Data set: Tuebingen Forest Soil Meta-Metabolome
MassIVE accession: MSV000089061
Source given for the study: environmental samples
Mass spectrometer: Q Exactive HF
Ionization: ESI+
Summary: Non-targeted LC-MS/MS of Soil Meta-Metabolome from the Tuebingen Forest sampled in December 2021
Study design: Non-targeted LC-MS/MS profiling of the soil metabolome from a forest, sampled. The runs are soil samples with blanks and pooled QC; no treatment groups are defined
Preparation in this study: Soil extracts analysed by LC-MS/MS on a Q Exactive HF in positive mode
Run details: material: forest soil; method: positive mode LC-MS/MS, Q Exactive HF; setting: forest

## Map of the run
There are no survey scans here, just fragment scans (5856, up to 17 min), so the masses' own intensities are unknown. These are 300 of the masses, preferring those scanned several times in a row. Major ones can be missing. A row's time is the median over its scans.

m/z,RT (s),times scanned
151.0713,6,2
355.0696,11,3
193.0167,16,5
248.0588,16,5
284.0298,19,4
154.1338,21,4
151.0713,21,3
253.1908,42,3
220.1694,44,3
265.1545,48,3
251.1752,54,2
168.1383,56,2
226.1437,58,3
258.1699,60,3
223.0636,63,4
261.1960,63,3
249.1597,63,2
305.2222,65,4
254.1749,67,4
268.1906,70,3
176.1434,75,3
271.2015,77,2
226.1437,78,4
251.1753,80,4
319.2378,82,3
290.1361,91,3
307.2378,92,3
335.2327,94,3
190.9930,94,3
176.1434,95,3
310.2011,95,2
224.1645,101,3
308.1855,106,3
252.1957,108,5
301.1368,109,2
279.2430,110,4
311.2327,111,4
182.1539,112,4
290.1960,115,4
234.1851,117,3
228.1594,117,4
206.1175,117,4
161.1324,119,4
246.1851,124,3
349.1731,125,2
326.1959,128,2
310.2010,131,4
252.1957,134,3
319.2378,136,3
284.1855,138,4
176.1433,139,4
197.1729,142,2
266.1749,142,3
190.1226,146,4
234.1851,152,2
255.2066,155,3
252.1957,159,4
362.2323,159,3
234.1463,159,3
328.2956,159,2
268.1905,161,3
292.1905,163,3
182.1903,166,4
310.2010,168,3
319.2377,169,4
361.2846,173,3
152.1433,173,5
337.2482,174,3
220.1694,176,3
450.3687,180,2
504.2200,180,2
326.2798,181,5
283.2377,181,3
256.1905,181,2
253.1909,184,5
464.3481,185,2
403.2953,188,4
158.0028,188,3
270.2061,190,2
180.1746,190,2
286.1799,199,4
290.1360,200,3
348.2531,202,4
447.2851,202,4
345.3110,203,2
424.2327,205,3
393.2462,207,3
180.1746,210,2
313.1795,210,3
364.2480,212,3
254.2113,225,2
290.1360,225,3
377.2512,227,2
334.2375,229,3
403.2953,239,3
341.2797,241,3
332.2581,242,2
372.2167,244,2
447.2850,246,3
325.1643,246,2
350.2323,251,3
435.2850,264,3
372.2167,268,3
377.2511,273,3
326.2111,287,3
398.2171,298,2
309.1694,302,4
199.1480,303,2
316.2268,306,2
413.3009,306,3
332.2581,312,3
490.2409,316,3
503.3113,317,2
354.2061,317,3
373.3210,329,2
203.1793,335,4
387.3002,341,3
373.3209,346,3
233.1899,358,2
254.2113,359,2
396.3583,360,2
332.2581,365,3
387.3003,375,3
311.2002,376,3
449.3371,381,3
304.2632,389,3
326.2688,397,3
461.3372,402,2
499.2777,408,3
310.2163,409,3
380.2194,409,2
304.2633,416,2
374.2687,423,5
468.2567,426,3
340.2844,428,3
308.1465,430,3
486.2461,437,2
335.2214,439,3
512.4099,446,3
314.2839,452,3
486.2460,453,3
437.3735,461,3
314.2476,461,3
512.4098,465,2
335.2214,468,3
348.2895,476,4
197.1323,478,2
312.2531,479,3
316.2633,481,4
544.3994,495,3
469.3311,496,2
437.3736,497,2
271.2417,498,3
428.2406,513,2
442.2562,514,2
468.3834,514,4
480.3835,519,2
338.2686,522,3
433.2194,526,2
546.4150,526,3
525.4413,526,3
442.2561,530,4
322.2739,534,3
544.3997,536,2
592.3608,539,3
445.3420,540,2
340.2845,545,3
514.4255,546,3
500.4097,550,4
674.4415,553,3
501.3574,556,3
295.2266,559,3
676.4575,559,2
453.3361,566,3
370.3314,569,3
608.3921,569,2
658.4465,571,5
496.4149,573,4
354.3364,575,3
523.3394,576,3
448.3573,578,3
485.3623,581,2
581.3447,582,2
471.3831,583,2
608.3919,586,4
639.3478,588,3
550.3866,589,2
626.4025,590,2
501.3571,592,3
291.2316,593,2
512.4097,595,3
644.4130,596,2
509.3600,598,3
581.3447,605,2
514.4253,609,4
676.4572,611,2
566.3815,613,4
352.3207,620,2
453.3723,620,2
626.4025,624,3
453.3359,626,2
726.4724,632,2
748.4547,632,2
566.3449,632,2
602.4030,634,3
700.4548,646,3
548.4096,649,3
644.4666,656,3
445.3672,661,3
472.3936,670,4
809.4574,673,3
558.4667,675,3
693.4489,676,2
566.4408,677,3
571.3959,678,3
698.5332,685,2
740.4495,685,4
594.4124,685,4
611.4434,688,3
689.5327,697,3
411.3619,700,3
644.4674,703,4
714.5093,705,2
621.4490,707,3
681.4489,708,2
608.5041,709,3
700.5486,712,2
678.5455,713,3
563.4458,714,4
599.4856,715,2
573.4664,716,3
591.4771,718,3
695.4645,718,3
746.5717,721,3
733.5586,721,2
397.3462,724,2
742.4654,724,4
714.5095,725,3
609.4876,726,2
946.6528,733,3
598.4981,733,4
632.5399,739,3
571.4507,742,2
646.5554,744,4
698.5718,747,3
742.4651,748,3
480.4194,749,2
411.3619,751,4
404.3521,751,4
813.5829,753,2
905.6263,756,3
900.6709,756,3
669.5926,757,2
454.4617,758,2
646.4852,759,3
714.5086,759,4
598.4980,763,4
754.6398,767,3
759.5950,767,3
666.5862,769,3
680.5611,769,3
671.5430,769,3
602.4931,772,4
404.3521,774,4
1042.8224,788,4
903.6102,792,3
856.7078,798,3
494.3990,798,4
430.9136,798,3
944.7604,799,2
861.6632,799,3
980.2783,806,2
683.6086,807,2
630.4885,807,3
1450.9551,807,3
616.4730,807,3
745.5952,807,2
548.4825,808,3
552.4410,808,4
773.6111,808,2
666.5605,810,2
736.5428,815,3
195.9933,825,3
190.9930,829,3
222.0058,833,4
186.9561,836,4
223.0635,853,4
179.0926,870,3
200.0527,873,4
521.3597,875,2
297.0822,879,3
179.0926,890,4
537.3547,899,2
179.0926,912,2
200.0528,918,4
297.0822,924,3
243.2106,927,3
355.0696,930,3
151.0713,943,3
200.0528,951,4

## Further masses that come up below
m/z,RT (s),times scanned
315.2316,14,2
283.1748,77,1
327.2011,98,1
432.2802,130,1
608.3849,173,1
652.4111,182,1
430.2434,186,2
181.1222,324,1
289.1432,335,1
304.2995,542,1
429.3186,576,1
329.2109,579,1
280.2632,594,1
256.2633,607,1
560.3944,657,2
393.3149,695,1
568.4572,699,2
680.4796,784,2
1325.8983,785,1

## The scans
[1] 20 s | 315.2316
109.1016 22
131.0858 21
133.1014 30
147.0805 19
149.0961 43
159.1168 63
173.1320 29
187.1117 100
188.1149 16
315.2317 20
Peaks explained: 187.1117 C13H15O+, 149.0961 C10H13O+, 147.0805 C10H11O+, 109.1016 C8H13+. [M+H]+ of C21H30O2; a weak lead is Methyl dehydroabietate, COC(=O)C1(C)CCCC2(C)c3ccc(C(C)C)cc3CCC12 or something close to it. Class: Prenol lipids.
Ranked candidates for C21H30O2 [M+H]+: 0.23 Methyl dehydroabietate, COC(=O)C1(C)CCCC2(C)c3ccc(C(C)C)cc3CCC12; 0.03 Cc1cc2c(cc1C(C)C)CCC1C(C)(C(=O)O)CCCC21C; 0.74 not listed

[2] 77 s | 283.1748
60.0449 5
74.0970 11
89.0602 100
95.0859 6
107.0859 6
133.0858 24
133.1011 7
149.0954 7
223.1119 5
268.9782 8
Fragment formulas: 149.0954 C10H13O+, 89.0602 C4H9O2+. Likely Hexaethylene glycol, OCCOCCOCCOCCOCCOCCO (C12H26O7, [M+H]+).
Ranked candidates for C12H26O7 [M+H]+: 0.77 Hexaethylene glycol, OCCOCCOCCOCCOCCOCCO; 0.23 not listed

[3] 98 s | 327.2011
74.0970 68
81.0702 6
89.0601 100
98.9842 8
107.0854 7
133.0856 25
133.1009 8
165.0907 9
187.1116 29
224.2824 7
Peaks explained: 165.0907 C10H13O2+, 107.0854 C8H11+, 89.0601 C4H9O2+, 81.0702 C6H9+. heptaethylene glycol, OCCOCCOCCOCCOCCOCCOCCO; C14H30O8, [M+H]+. No standard was run. Class: Organooxygen compounds.
Ranked candidates for C14H30O8 [M+H]+: 0.92 heptaethylene glycol, OCCOCCOCCOCCOCCOCCOCCO; 0.08 not listed

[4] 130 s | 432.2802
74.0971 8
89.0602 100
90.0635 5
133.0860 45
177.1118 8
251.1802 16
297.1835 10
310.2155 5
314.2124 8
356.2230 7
Peaks explained: 177.1118 C8H17O4+, 89.0602 C4H9O2+. Likely Nonaethylene glycol, OCCOCCOCCOCCOCCOCCOCCOCCOCCO (C18H38O10, [M+NH4]+). Class: Organooxygen compounds.
Ranked candidates for C18H38O10 [M+NH4]+: 0.82 Nonaethylene glycol, OCCOCCOCCOCCOCCOCCOCCOCCOCCO; 0.18 not listed

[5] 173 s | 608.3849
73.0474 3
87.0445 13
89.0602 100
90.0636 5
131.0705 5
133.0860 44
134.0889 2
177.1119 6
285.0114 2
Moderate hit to HO-PEG13-OH, C(COCCOCCO)OCCOCCOCCOCCOCCOCCOCCOCCOCCOCCO; C26H54O14 as [M+NH4]+. The formula is firmer than the structure.

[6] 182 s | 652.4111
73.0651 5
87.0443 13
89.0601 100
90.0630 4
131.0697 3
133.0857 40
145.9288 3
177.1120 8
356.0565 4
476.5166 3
Fragments: 177.1120 C8H17O4+, 89.0601 C4H9O2+, 87.0443 C4H7O2+. Tentative: HO-PEG14-OH (C28H58O15, [M+NH4]+), OCCOCCOCCOCCOCCOCCOCCOCCOCCOCCOCCOCCOCCOCCO, or a close isomer.

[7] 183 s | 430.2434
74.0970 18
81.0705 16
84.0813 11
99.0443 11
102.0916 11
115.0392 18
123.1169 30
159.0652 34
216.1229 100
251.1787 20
Assigned product ions: 251.1787 C19H23+, 216.1229 C10H18NO4+, 159.0652 C7H11O4+, 115.0392 C5H7O3+. Likely COC(=O)CCC(=O)OCCN1C(C)(C)CC(OC(=O)CCC(=O)OC)CC1(C)C (C21H35NO8, [M+H]+).
Ranked candidates for C21H35NO8 [M+H]+: 0.73 COC(=O)CCC(=O)OCCN1C(C)(C)CC(OC(=O)CCC(=O)OC)CC1(C)C; 0.27 not listed

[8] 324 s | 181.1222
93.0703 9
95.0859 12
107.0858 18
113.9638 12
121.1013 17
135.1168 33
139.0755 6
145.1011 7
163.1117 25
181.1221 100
Losses from the precursor: H2O to 163.1117, C3H6 to 139.0755. Fragment formulas: 163.1117 C11H15O+, 139.0755 C8H11O2+, 107.0858 C8H11+, 95.0859 C7H11+, 93.0703 C7H9+. Likely Dihydroactinidiolide, CC1(C)CCCC2(C)OC(=O)C=C12 (C11H16O2, [M+H]+). Class: Benzofurans.
Ranked candidates for C11H16O2 [M+H]+: 0.81 Dihydroactinidiolide, CC1(C)CCCC2(C)OC(=O)C=C12; 0.19 not listed

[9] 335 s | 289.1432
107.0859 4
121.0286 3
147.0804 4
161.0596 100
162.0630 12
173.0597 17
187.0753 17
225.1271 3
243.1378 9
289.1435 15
Fragment formulas: 187.0753 C12H11O2+, 173.0597 C11H9O2+, 161.0596 C10H9O2+. Tentatively CC1(C(=O)O)CCCC2(C)c3ccc(O)cc3C(=O)CC12 (C17H20O4, [M+H]+). Class: Prenol lipids.
Ranked candidates for C17H20O4 [M+H]+: 0.64 CC1(C(=O)O)CCCC2(C)c3ccc(O)cc3C(=O)CC12; 0.03 CC1(C(=O)O)CCCC2(C)c3cc(O)ccc3C(=O)CC12 (in silico); 0.33 not listed

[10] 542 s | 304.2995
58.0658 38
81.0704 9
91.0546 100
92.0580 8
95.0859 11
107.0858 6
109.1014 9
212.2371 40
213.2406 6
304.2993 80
Fragments: 212.2371 C14H30N+, 91.0546 C7H7+, 58.0658 C3H8N+. [M]+ of C21H38N; probably Benzododecinium, CCCCCCCCCCCC[N+](C)(C)Cc1ccccc1 or a near isomer. Class: Benzene and substituted derivatives.

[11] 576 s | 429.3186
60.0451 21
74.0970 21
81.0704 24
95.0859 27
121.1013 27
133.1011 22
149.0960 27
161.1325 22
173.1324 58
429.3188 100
[M+Na]+ of C22H46O6; a weak lead is Laureth-5, CCCCCCCCCCCCOCCOCCOCCOCCOCCO or something close to it. Another ion of the same compound would help confirm this.

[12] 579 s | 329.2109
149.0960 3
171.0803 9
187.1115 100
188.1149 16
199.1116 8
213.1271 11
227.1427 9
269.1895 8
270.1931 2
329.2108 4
Assigned ions: 213.1271 C15H17O+, 187.1115 C13H15O+, 171.0803 C12H11O+. [M+H]+ of C21H28O3; a weak lead is methyl 7-oxodehydroabietate, COC(=O)C1(C)CCCC2(C)c3ccc(C(C)C)cc3C(=O)CC12 or something close to it. Class: Prenol lipids.
Ranked candidates for C21H28O3 [M+H]+: 0.30 methyl 7-oxodehydroabietate, COC(=O)C1(C)CCCC2(C)c3ccc(C(C)C)cc3C(=O)CC12; 0.10 COC(=O)C1(C)CCCC2(C)c3cc(O)c(C(C)C)cc3C=CC12; 0.08 C=C(C)c1cc(O)cc2c1CCC1C(C)(C(=O)OC)CCCC21C; 0.52 not listed

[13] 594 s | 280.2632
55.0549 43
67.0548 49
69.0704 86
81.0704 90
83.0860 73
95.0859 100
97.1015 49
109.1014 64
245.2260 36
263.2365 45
Losses from the precursor: NH3 to 263.2365, H2O + NH3 to 245.2260. Assigned ions: 95.0859 C7H11+, 81.0704 C6H9+, 69.0704 C5H9+. Tentatively the lipid FA 18:2 amide (C18H33NO, [M+H]+).

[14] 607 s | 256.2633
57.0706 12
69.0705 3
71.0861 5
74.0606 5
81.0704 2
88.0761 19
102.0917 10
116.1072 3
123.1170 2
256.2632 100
Fragment formulas: 88.0761 C4H10NO+, 57.0706 C4H9+. [M+H]+ of C16H33NO; probably Palmitamide, CCCCCCCCCCCCCCCC(N)=O or a near isomer. Class: Fatty Acyls.

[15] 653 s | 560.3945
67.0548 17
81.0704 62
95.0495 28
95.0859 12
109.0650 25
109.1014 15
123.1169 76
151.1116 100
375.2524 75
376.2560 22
Assigned ions: 375.2524 C23H35O4+, 151.1116 C10H15O+, 109.0650 C7H9O+, 95.0495 C6H7O+, 81.0704 C6H9+, 67.0548 C5H7+. [M+NH4]+ of TG 30:6, C33H50O6 (rule-based lipid annotation).

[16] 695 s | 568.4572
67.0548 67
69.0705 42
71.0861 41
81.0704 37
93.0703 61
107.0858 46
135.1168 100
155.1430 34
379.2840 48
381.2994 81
Peaks explained: 381.2994 C23H41O4+, 93.0703 C7H9+, 67.0548 C5H7+. [M+NH4]+ of TG 30:2, C33H58O6 (rule-based lipid annotation).

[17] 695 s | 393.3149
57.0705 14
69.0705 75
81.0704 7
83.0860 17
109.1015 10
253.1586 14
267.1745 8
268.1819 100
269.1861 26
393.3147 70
Peaks explained: 267.1745 C19H23O+, 253.1586 C18H21O+, 109.1015 C8H13+, 83.0860 C6H11+, 69.0705 C5H9+, 57.0705 C4H9+. Tentatively Ergosta-4,6,8(14),22-tetraen-3-one, CC(C)C(C)C=CC(C)C1CCC2=C3C=CC4=CC(=O)CCC4(C)C3CCC21C (C28H40O, [M+H]+).
Ranked candidates for C28H40O [M+H]+: 0.68 Ergosta-4,6,8(14),22-tetraen-3-one, CC(C)C(C)C=CC(C)C1CCC2=C3C=CC4=CC(=O)CCC4(C)C3CCC21C; 0.32 not listed

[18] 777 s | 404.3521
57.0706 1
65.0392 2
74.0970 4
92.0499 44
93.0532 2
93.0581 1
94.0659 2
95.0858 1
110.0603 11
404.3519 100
Fragments: 110.0603 C6H8NO+, 92.0499 C6H6N+. [M+H]+ of C26H45NO2; a weak lead is pyridin-3-ylmethyl icosanoate, CCCCCCCCCCCCCCCCCCCC(=O)OCc1cccnc1 or something close to it. Class: Pyridines and derivatives.
Ranked candidates for C26H45NO2 [M+H]+: 0.28 pyridin-3-ylmethyl icosanoate, CCCCCCCCCCCCCCCCCCCC(=O)OCc1cccnc1; 0.72 not listed

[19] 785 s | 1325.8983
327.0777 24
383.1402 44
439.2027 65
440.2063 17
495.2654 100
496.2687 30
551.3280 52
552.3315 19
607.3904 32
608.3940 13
Likely Tris(2,4-di-tert-butylphenyl)phosphate, CC(C)(C)c1ccc(OP(=O)(Oc2ccc(C(C)(C)C)cc2C(C)(C)C)Oc2ccc(C(C)(C)C)cc2C(C)(C)C)c(C(C)(C)C)c1 (C42H63O4P, [2M+H]+). Class: Organic phosphoric acids and derivatives. Another ion of the same compound would help confirm this.

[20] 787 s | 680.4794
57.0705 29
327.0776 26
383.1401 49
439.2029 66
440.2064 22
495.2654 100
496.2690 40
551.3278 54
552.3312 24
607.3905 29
Appears at about the same time as scan 19, and together they fit one molecule, C42H63O4P, as [2M+H]+ there and [M+NH4]+ here. Likely Tris(2,4-di-tert-butylphenyl)phosphate, CC(C)(C)c1ccc(OP(=O)(Oc2ccc(C(C)(C)C)cc2C(C)(C)C)Oc2ccc(C(C)(C)C)cc2C(C)(C)C)c(C(C)(C)C)c1 (C42H63O4P, [M+NH4]+). Class: Organic phosphoric acids and derivatives.
Ranked candidates for C42H63O4P [M+NH4]+: 0.84 Tris(2,4-di-tert-butylphenyl)phosphate, CC(C)(C)c1ccc(OP(=O)(Oc2ccc(C(C)(C)C)cc2C(C)(C)C)Oc2ccc(C(C)(C)C)cc2C(C)(C)C)c(C(C)(C)C)c1; 0.16 not listed

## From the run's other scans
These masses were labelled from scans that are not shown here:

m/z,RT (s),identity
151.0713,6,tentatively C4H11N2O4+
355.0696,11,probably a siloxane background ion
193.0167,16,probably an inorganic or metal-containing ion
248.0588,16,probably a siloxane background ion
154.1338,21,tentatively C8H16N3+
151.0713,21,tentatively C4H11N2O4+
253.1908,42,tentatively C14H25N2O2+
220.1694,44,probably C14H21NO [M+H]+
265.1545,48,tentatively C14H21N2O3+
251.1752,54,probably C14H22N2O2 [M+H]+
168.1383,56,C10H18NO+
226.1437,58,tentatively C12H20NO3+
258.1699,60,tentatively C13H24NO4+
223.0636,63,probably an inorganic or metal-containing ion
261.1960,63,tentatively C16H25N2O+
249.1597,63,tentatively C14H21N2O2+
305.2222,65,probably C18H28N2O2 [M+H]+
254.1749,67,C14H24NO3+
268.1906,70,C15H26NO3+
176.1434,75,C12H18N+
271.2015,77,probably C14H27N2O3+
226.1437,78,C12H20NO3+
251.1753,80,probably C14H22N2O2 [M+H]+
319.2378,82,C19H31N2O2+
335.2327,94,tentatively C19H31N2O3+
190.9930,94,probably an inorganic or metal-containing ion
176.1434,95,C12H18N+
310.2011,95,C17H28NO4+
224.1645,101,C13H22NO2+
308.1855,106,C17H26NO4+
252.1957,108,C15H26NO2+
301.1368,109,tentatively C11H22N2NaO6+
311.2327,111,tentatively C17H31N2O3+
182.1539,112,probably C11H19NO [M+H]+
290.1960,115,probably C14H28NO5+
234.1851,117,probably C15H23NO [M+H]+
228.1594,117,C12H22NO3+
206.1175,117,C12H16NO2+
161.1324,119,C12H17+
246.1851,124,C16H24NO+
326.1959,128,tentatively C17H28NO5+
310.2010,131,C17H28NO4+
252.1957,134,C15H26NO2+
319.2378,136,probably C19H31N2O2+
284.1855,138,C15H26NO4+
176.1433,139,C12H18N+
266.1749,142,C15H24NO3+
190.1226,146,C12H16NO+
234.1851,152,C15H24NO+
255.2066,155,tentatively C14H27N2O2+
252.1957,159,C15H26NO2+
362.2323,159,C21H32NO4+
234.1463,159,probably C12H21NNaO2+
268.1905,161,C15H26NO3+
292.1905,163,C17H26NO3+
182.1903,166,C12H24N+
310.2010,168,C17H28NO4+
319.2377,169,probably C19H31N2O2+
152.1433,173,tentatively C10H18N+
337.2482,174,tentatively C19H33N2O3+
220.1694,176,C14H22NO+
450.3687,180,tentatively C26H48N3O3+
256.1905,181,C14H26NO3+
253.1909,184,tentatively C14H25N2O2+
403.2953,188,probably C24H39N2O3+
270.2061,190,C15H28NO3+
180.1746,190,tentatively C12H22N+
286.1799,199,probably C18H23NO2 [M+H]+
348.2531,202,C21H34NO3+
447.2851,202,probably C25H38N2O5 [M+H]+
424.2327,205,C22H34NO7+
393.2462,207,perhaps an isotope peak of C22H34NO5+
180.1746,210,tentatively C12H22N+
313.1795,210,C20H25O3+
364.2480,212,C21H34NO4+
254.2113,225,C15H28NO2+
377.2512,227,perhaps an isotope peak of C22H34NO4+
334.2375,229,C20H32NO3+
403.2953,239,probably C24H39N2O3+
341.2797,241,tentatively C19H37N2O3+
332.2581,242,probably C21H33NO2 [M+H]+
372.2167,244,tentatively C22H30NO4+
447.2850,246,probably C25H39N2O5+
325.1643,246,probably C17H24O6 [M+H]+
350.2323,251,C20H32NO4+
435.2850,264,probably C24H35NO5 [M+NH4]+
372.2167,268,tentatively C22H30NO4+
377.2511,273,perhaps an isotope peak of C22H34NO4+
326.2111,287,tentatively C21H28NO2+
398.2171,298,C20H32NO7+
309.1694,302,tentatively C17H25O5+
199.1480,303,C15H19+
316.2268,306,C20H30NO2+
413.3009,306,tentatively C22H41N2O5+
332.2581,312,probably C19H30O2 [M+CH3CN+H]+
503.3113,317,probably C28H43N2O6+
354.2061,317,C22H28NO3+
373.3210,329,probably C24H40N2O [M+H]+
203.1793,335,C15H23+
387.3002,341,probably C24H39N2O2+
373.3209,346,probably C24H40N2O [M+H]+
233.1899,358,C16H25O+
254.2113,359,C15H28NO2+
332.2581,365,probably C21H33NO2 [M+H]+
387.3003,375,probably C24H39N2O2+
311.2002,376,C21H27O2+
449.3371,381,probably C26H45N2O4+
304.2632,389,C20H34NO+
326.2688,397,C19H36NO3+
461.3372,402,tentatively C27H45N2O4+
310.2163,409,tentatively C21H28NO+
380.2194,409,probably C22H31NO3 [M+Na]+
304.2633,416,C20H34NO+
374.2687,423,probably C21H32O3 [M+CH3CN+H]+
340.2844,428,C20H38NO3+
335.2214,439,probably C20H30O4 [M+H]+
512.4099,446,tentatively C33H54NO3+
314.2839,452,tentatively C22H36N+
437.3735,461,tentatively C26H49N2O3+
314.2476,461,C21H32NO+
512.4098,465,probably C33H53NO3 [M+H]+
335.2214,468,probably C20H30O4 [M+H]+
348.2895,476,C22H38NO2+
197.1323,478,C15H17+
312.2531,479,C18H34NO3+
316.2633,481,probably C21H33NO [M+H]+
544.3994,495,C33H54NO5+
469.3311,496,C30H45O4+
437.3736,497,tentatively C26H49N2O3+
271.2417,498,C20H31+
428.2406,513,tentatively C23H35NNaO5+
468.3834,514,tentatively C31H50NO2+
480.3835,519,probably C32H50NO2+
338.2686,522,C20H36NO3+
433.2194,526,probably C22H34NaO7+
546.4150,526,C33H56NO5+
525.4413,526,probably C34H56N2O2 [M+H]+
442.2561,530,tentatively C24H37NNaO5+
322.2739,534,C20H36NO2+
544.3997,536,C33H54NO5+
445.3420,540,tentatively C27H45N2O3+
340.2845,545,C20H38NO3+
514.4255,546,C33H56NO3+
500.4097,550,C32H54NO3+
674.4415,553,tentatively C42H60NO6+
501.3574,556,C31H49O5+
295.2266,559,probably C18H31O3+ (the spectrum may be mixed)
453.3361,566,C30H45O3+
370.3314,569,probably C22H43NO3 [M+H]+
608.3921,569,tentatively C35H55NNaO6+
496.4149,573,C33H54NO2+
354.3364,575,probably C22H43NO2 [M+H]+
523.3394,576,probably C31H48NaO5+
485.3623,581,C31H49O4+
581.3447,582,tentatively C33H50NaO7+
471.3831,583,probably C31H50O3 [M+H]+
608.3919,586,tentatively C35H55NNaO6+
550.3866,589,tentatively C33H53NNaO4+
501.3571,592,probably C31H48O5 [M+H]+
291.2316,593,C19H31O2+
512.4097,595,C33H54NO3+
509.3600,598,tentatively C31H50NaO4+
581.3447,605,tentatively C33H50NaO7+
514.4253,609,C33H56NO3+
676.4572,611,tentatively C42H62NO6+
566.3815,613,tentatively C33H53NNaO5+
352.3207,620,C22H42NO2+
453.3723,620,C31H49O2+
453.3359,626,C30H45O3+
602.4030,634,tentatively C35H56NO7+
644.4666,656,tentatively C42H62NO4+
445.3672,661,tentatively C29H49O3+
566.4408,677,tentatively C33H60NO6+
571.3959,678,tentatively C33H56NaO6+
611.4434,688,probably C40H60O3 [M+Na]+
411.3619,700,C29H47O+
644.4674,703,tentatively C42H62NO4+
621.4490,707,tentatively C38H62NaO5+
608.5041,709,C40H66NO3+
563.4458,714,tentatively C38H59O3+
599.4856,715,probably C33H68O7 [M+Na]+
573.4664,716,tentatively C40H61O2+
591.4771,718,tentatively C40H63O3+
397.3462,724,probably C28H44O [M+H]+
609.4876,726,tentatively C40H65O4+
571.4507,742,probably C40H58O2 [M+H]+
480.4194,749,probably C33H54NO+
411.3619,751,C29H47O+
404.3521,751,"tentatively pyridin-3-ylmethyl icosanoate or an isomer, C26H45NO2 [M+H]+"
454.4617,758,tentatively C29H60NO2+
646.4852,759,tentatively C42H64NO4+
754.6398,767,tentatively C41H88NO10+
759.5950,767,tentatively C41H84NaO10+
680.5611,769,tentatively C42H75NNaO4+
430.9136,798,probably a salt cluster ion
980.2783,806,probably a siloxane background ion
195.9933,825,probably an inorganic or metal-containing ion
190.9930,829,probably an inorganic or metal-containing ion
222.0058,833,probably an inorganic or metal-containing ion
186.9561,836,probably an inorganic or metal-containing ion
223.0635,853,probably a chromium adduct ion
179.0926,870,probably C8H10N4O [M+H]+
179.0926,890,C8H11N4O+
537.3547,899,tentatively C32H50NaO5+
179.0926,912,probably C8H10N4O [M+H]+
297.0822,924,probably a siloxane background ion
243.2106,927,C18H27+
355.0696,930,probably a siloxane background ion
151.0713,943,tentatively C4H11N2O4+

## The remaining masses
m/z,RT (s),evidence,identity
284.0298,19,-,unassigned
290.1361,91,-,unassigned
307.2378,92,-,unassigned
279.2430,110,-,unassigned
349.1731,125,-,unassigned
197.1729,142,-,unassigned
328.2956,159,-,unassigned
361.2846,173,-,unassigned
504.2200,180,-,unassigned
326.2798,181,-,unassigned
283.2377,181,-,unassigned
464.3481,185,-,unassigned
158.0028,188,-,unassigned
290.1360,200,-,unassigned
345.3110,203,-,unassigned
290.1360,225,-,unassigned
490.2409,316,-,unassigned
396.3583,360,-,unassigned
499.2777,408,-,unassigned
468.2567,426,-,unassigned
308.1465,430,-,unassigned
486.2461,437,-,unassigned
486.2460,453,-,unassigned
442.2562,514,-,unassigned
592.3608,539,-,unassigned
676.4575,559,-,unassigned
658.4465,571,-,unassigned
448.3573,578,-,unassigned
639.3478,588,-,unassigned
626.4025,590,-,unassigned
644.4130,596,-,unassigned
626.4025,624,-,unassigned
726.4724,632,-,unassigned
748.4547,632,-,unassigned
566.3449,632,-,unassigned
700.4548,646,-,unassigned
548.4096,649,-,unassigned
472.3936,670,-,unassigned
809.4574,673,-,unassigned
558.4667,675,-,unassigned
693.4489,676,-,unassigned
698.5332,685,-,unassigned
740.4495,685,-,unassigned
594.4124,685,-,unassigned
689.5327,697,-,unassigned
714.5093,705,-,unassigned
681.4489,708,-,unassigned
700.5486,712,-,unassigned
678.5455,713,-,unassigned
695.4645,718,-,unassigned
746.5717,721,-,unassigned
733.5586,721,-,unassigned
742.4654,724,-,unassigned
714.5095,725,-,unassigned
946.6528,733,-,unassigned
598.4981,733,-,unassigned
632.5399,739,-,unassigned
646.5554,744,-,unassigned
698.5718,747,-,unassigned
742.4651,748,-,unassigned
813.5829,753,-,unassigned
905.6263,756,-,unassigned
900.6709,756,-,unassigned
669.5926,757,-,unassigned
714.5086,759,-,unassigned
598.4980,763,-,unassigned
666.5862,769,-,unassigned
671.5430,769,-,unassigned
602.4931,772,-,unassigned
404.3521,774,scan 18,"tentatively pyridin-3-ylmethyl icosanoate or an isomer, C26H45NO2 [M+H]+"
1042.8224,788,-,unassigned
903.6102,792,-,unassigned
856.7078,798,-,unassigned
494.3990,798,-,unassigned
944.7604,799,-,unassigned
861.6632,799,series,"probably a PEG-type polymer or detergent, in a series with steps of C2H4O"
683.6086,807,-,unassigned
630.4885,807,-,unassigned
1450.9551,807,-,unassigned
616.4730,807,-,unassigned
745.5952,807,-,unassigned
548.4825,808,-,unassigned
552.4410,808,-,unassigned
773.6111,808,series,"probably a PEG-type polymer or detergent, in a series with steps of C2H4O"
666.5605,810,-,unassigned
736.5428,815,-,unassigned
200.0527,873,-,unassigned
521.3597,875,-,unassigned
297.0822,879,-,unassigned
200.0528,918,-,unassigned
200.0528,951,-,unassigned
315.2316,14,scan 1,"tentatively Methyl dehydroabietate or an isomer, C21H30O2 [M+H]+"
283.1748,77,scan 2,"likely Hexaethylene glycol, C12H26O7 [M+H]+, usually a lab contaminant"
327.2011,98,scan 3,"heptaethylene glycol, C14H30O8 [M+H]+, usually a lab contaminant"
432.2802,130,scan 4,"likely Nonaethylene glycol, C18H38O10 [M+NH4]+, usually a lab contaminant"
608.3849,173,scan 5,"tentatively HO-PEG13-OH or an isomer, C26H54O14 [M+NH4]+, usually a lab contaminant"
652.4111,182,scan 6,"tentatively HO-PEG14-OH or an isomer, C28H58O15 [M+NH4]+, usually a lab contaminant"
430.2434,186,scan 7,"likely COC(=O)CCC(=O)OCCN1C(C)(C)CC(OC(=O)CCC(=O)OC)CC1(C)C, C21H35NO8 [M+H]+, usually a lab contaminant"
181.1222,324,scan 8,"likely Dihydroactinidiolide, C11H16O2 [M+H]+"
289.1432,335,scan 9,"tentatively CC1(C(=O)O)CCCC2(C)c3ccc(O)cc3C(=O)CC12, C17H20O4 [M+H]+"
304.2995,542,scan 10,"likely Benzododecinium or an isomer, C21H38N [M]+, usually a lab contaminant"
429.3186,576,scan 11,"tentatively Laureth-5 or an isomer, C22H46O6 [M+Na]+, usually a lab contaminant"
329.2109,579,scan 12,"tentatively methyl 7-oxodehydroabietate or an isomer, C21H28O3 [M+H]+"
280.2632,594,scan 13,"tentatively FA 18:2 amide, C18H33NO [M+H]+"
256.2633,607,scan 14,"likely Palmitamide or an isomer, C16H33NO [M+H]+, usually a lab contaminant"
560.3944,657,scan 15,"TG 30:6, C33H50O6 [M+NH4]+"
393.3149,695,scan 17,"tentatively Ergosta-4,6,8(14),22-tetraen-3-one, C28H40O [M+H]+"
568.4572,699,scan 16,"TG 30:2, C33H58O6 [M+NH4]+"
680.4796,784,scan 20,"likely Tris(2,4-di-tert-butylphenyl)phosphate, C42H63O4P [M+NH4]+, usually a lab contaminant"
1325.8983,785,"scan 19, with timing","probably [2M+H]+ of the molecule that gives 680.4796 (likely Tris(2,4-di-tert-butylphenyl)phosphate), usually a lab contaminant"

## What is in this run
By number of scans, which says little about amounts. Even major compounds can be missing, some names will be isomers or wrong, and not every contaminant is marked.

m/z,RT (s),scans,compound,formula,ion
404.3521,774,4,tentatively pyridin-3-ylmethyl icosanoate or an isomer,C26H45NO2,[M+H]+
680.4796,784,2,"likely Tris(2,4-di-tert-butylphenyl)phosphate, usually a lab contaminant",C42H63O4P,[M+NH4]+
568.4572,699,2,TG 30:2,C33H58O6,[M+NH4]+
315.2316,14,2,tentatively Methyl dehydroabietate or an isomer,C21H30O2,[M+H]+
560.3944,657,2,TG 30:6,C33H50O6,[M+NH4]+
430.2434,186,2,"likely COC(=O)CCC(=O)OCCN1C(C)(C)CC(OC(=O)CCC(=O)OC)CC1(C)C, usually a lab contaminant",C21H35NO8,[M+H]+
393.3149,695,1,"tentatively Ergosta-4,6,8(14),22-tetraen-3-one",C28H40O,[M+H]+
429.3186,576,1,"tentatively Laureth-5 or an isomer, usually a lab contaminant",C22H46O6,[M+Na]+
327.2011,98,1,"heptaethylene glycol, usually a lab contaminant",C14H30O8,[M+H]+
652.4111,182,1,"tentatively HO-PEG14-OH or an isomer, usually a lab contaminant",C28H58O15,[M+NH4]+
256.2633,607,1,"likely Palmitamide or an isomer, usually a lab contaminant",C16H33NO,[M+H]+
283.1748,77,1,"likely Hexaethylene glycol, usually a lab contaminant",C12H26O7,[M+H]+
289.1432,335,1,tentatively CC1(C(=O)O)CCCC2(C)c3ccc(O)cc3C(=O)CC12,C17H20O4,[M+H]+
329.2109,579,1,tentatively methyl 7-oxodehydroabietate or an isomer,C21H28O3,[M+H]+
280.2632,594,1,tentatively FA 18:2 amide,C18H33NO,[M+H]+
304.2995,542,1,"likely Benzododecinium or an isomer, usually a lab contaminant",C21H38N,[M]+
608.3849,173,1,"tentatively HO-PEG13-OH or an isomer, usually a lab contaminant",C26H54O14,[M+NH4]+
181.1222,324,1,likely Dihydroactinidiolide,C11H16O2,[M+H]+
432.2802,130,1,"likely Nonaethylene glycol, usually a lab contaminant",C18H38O10,[M+NH4]+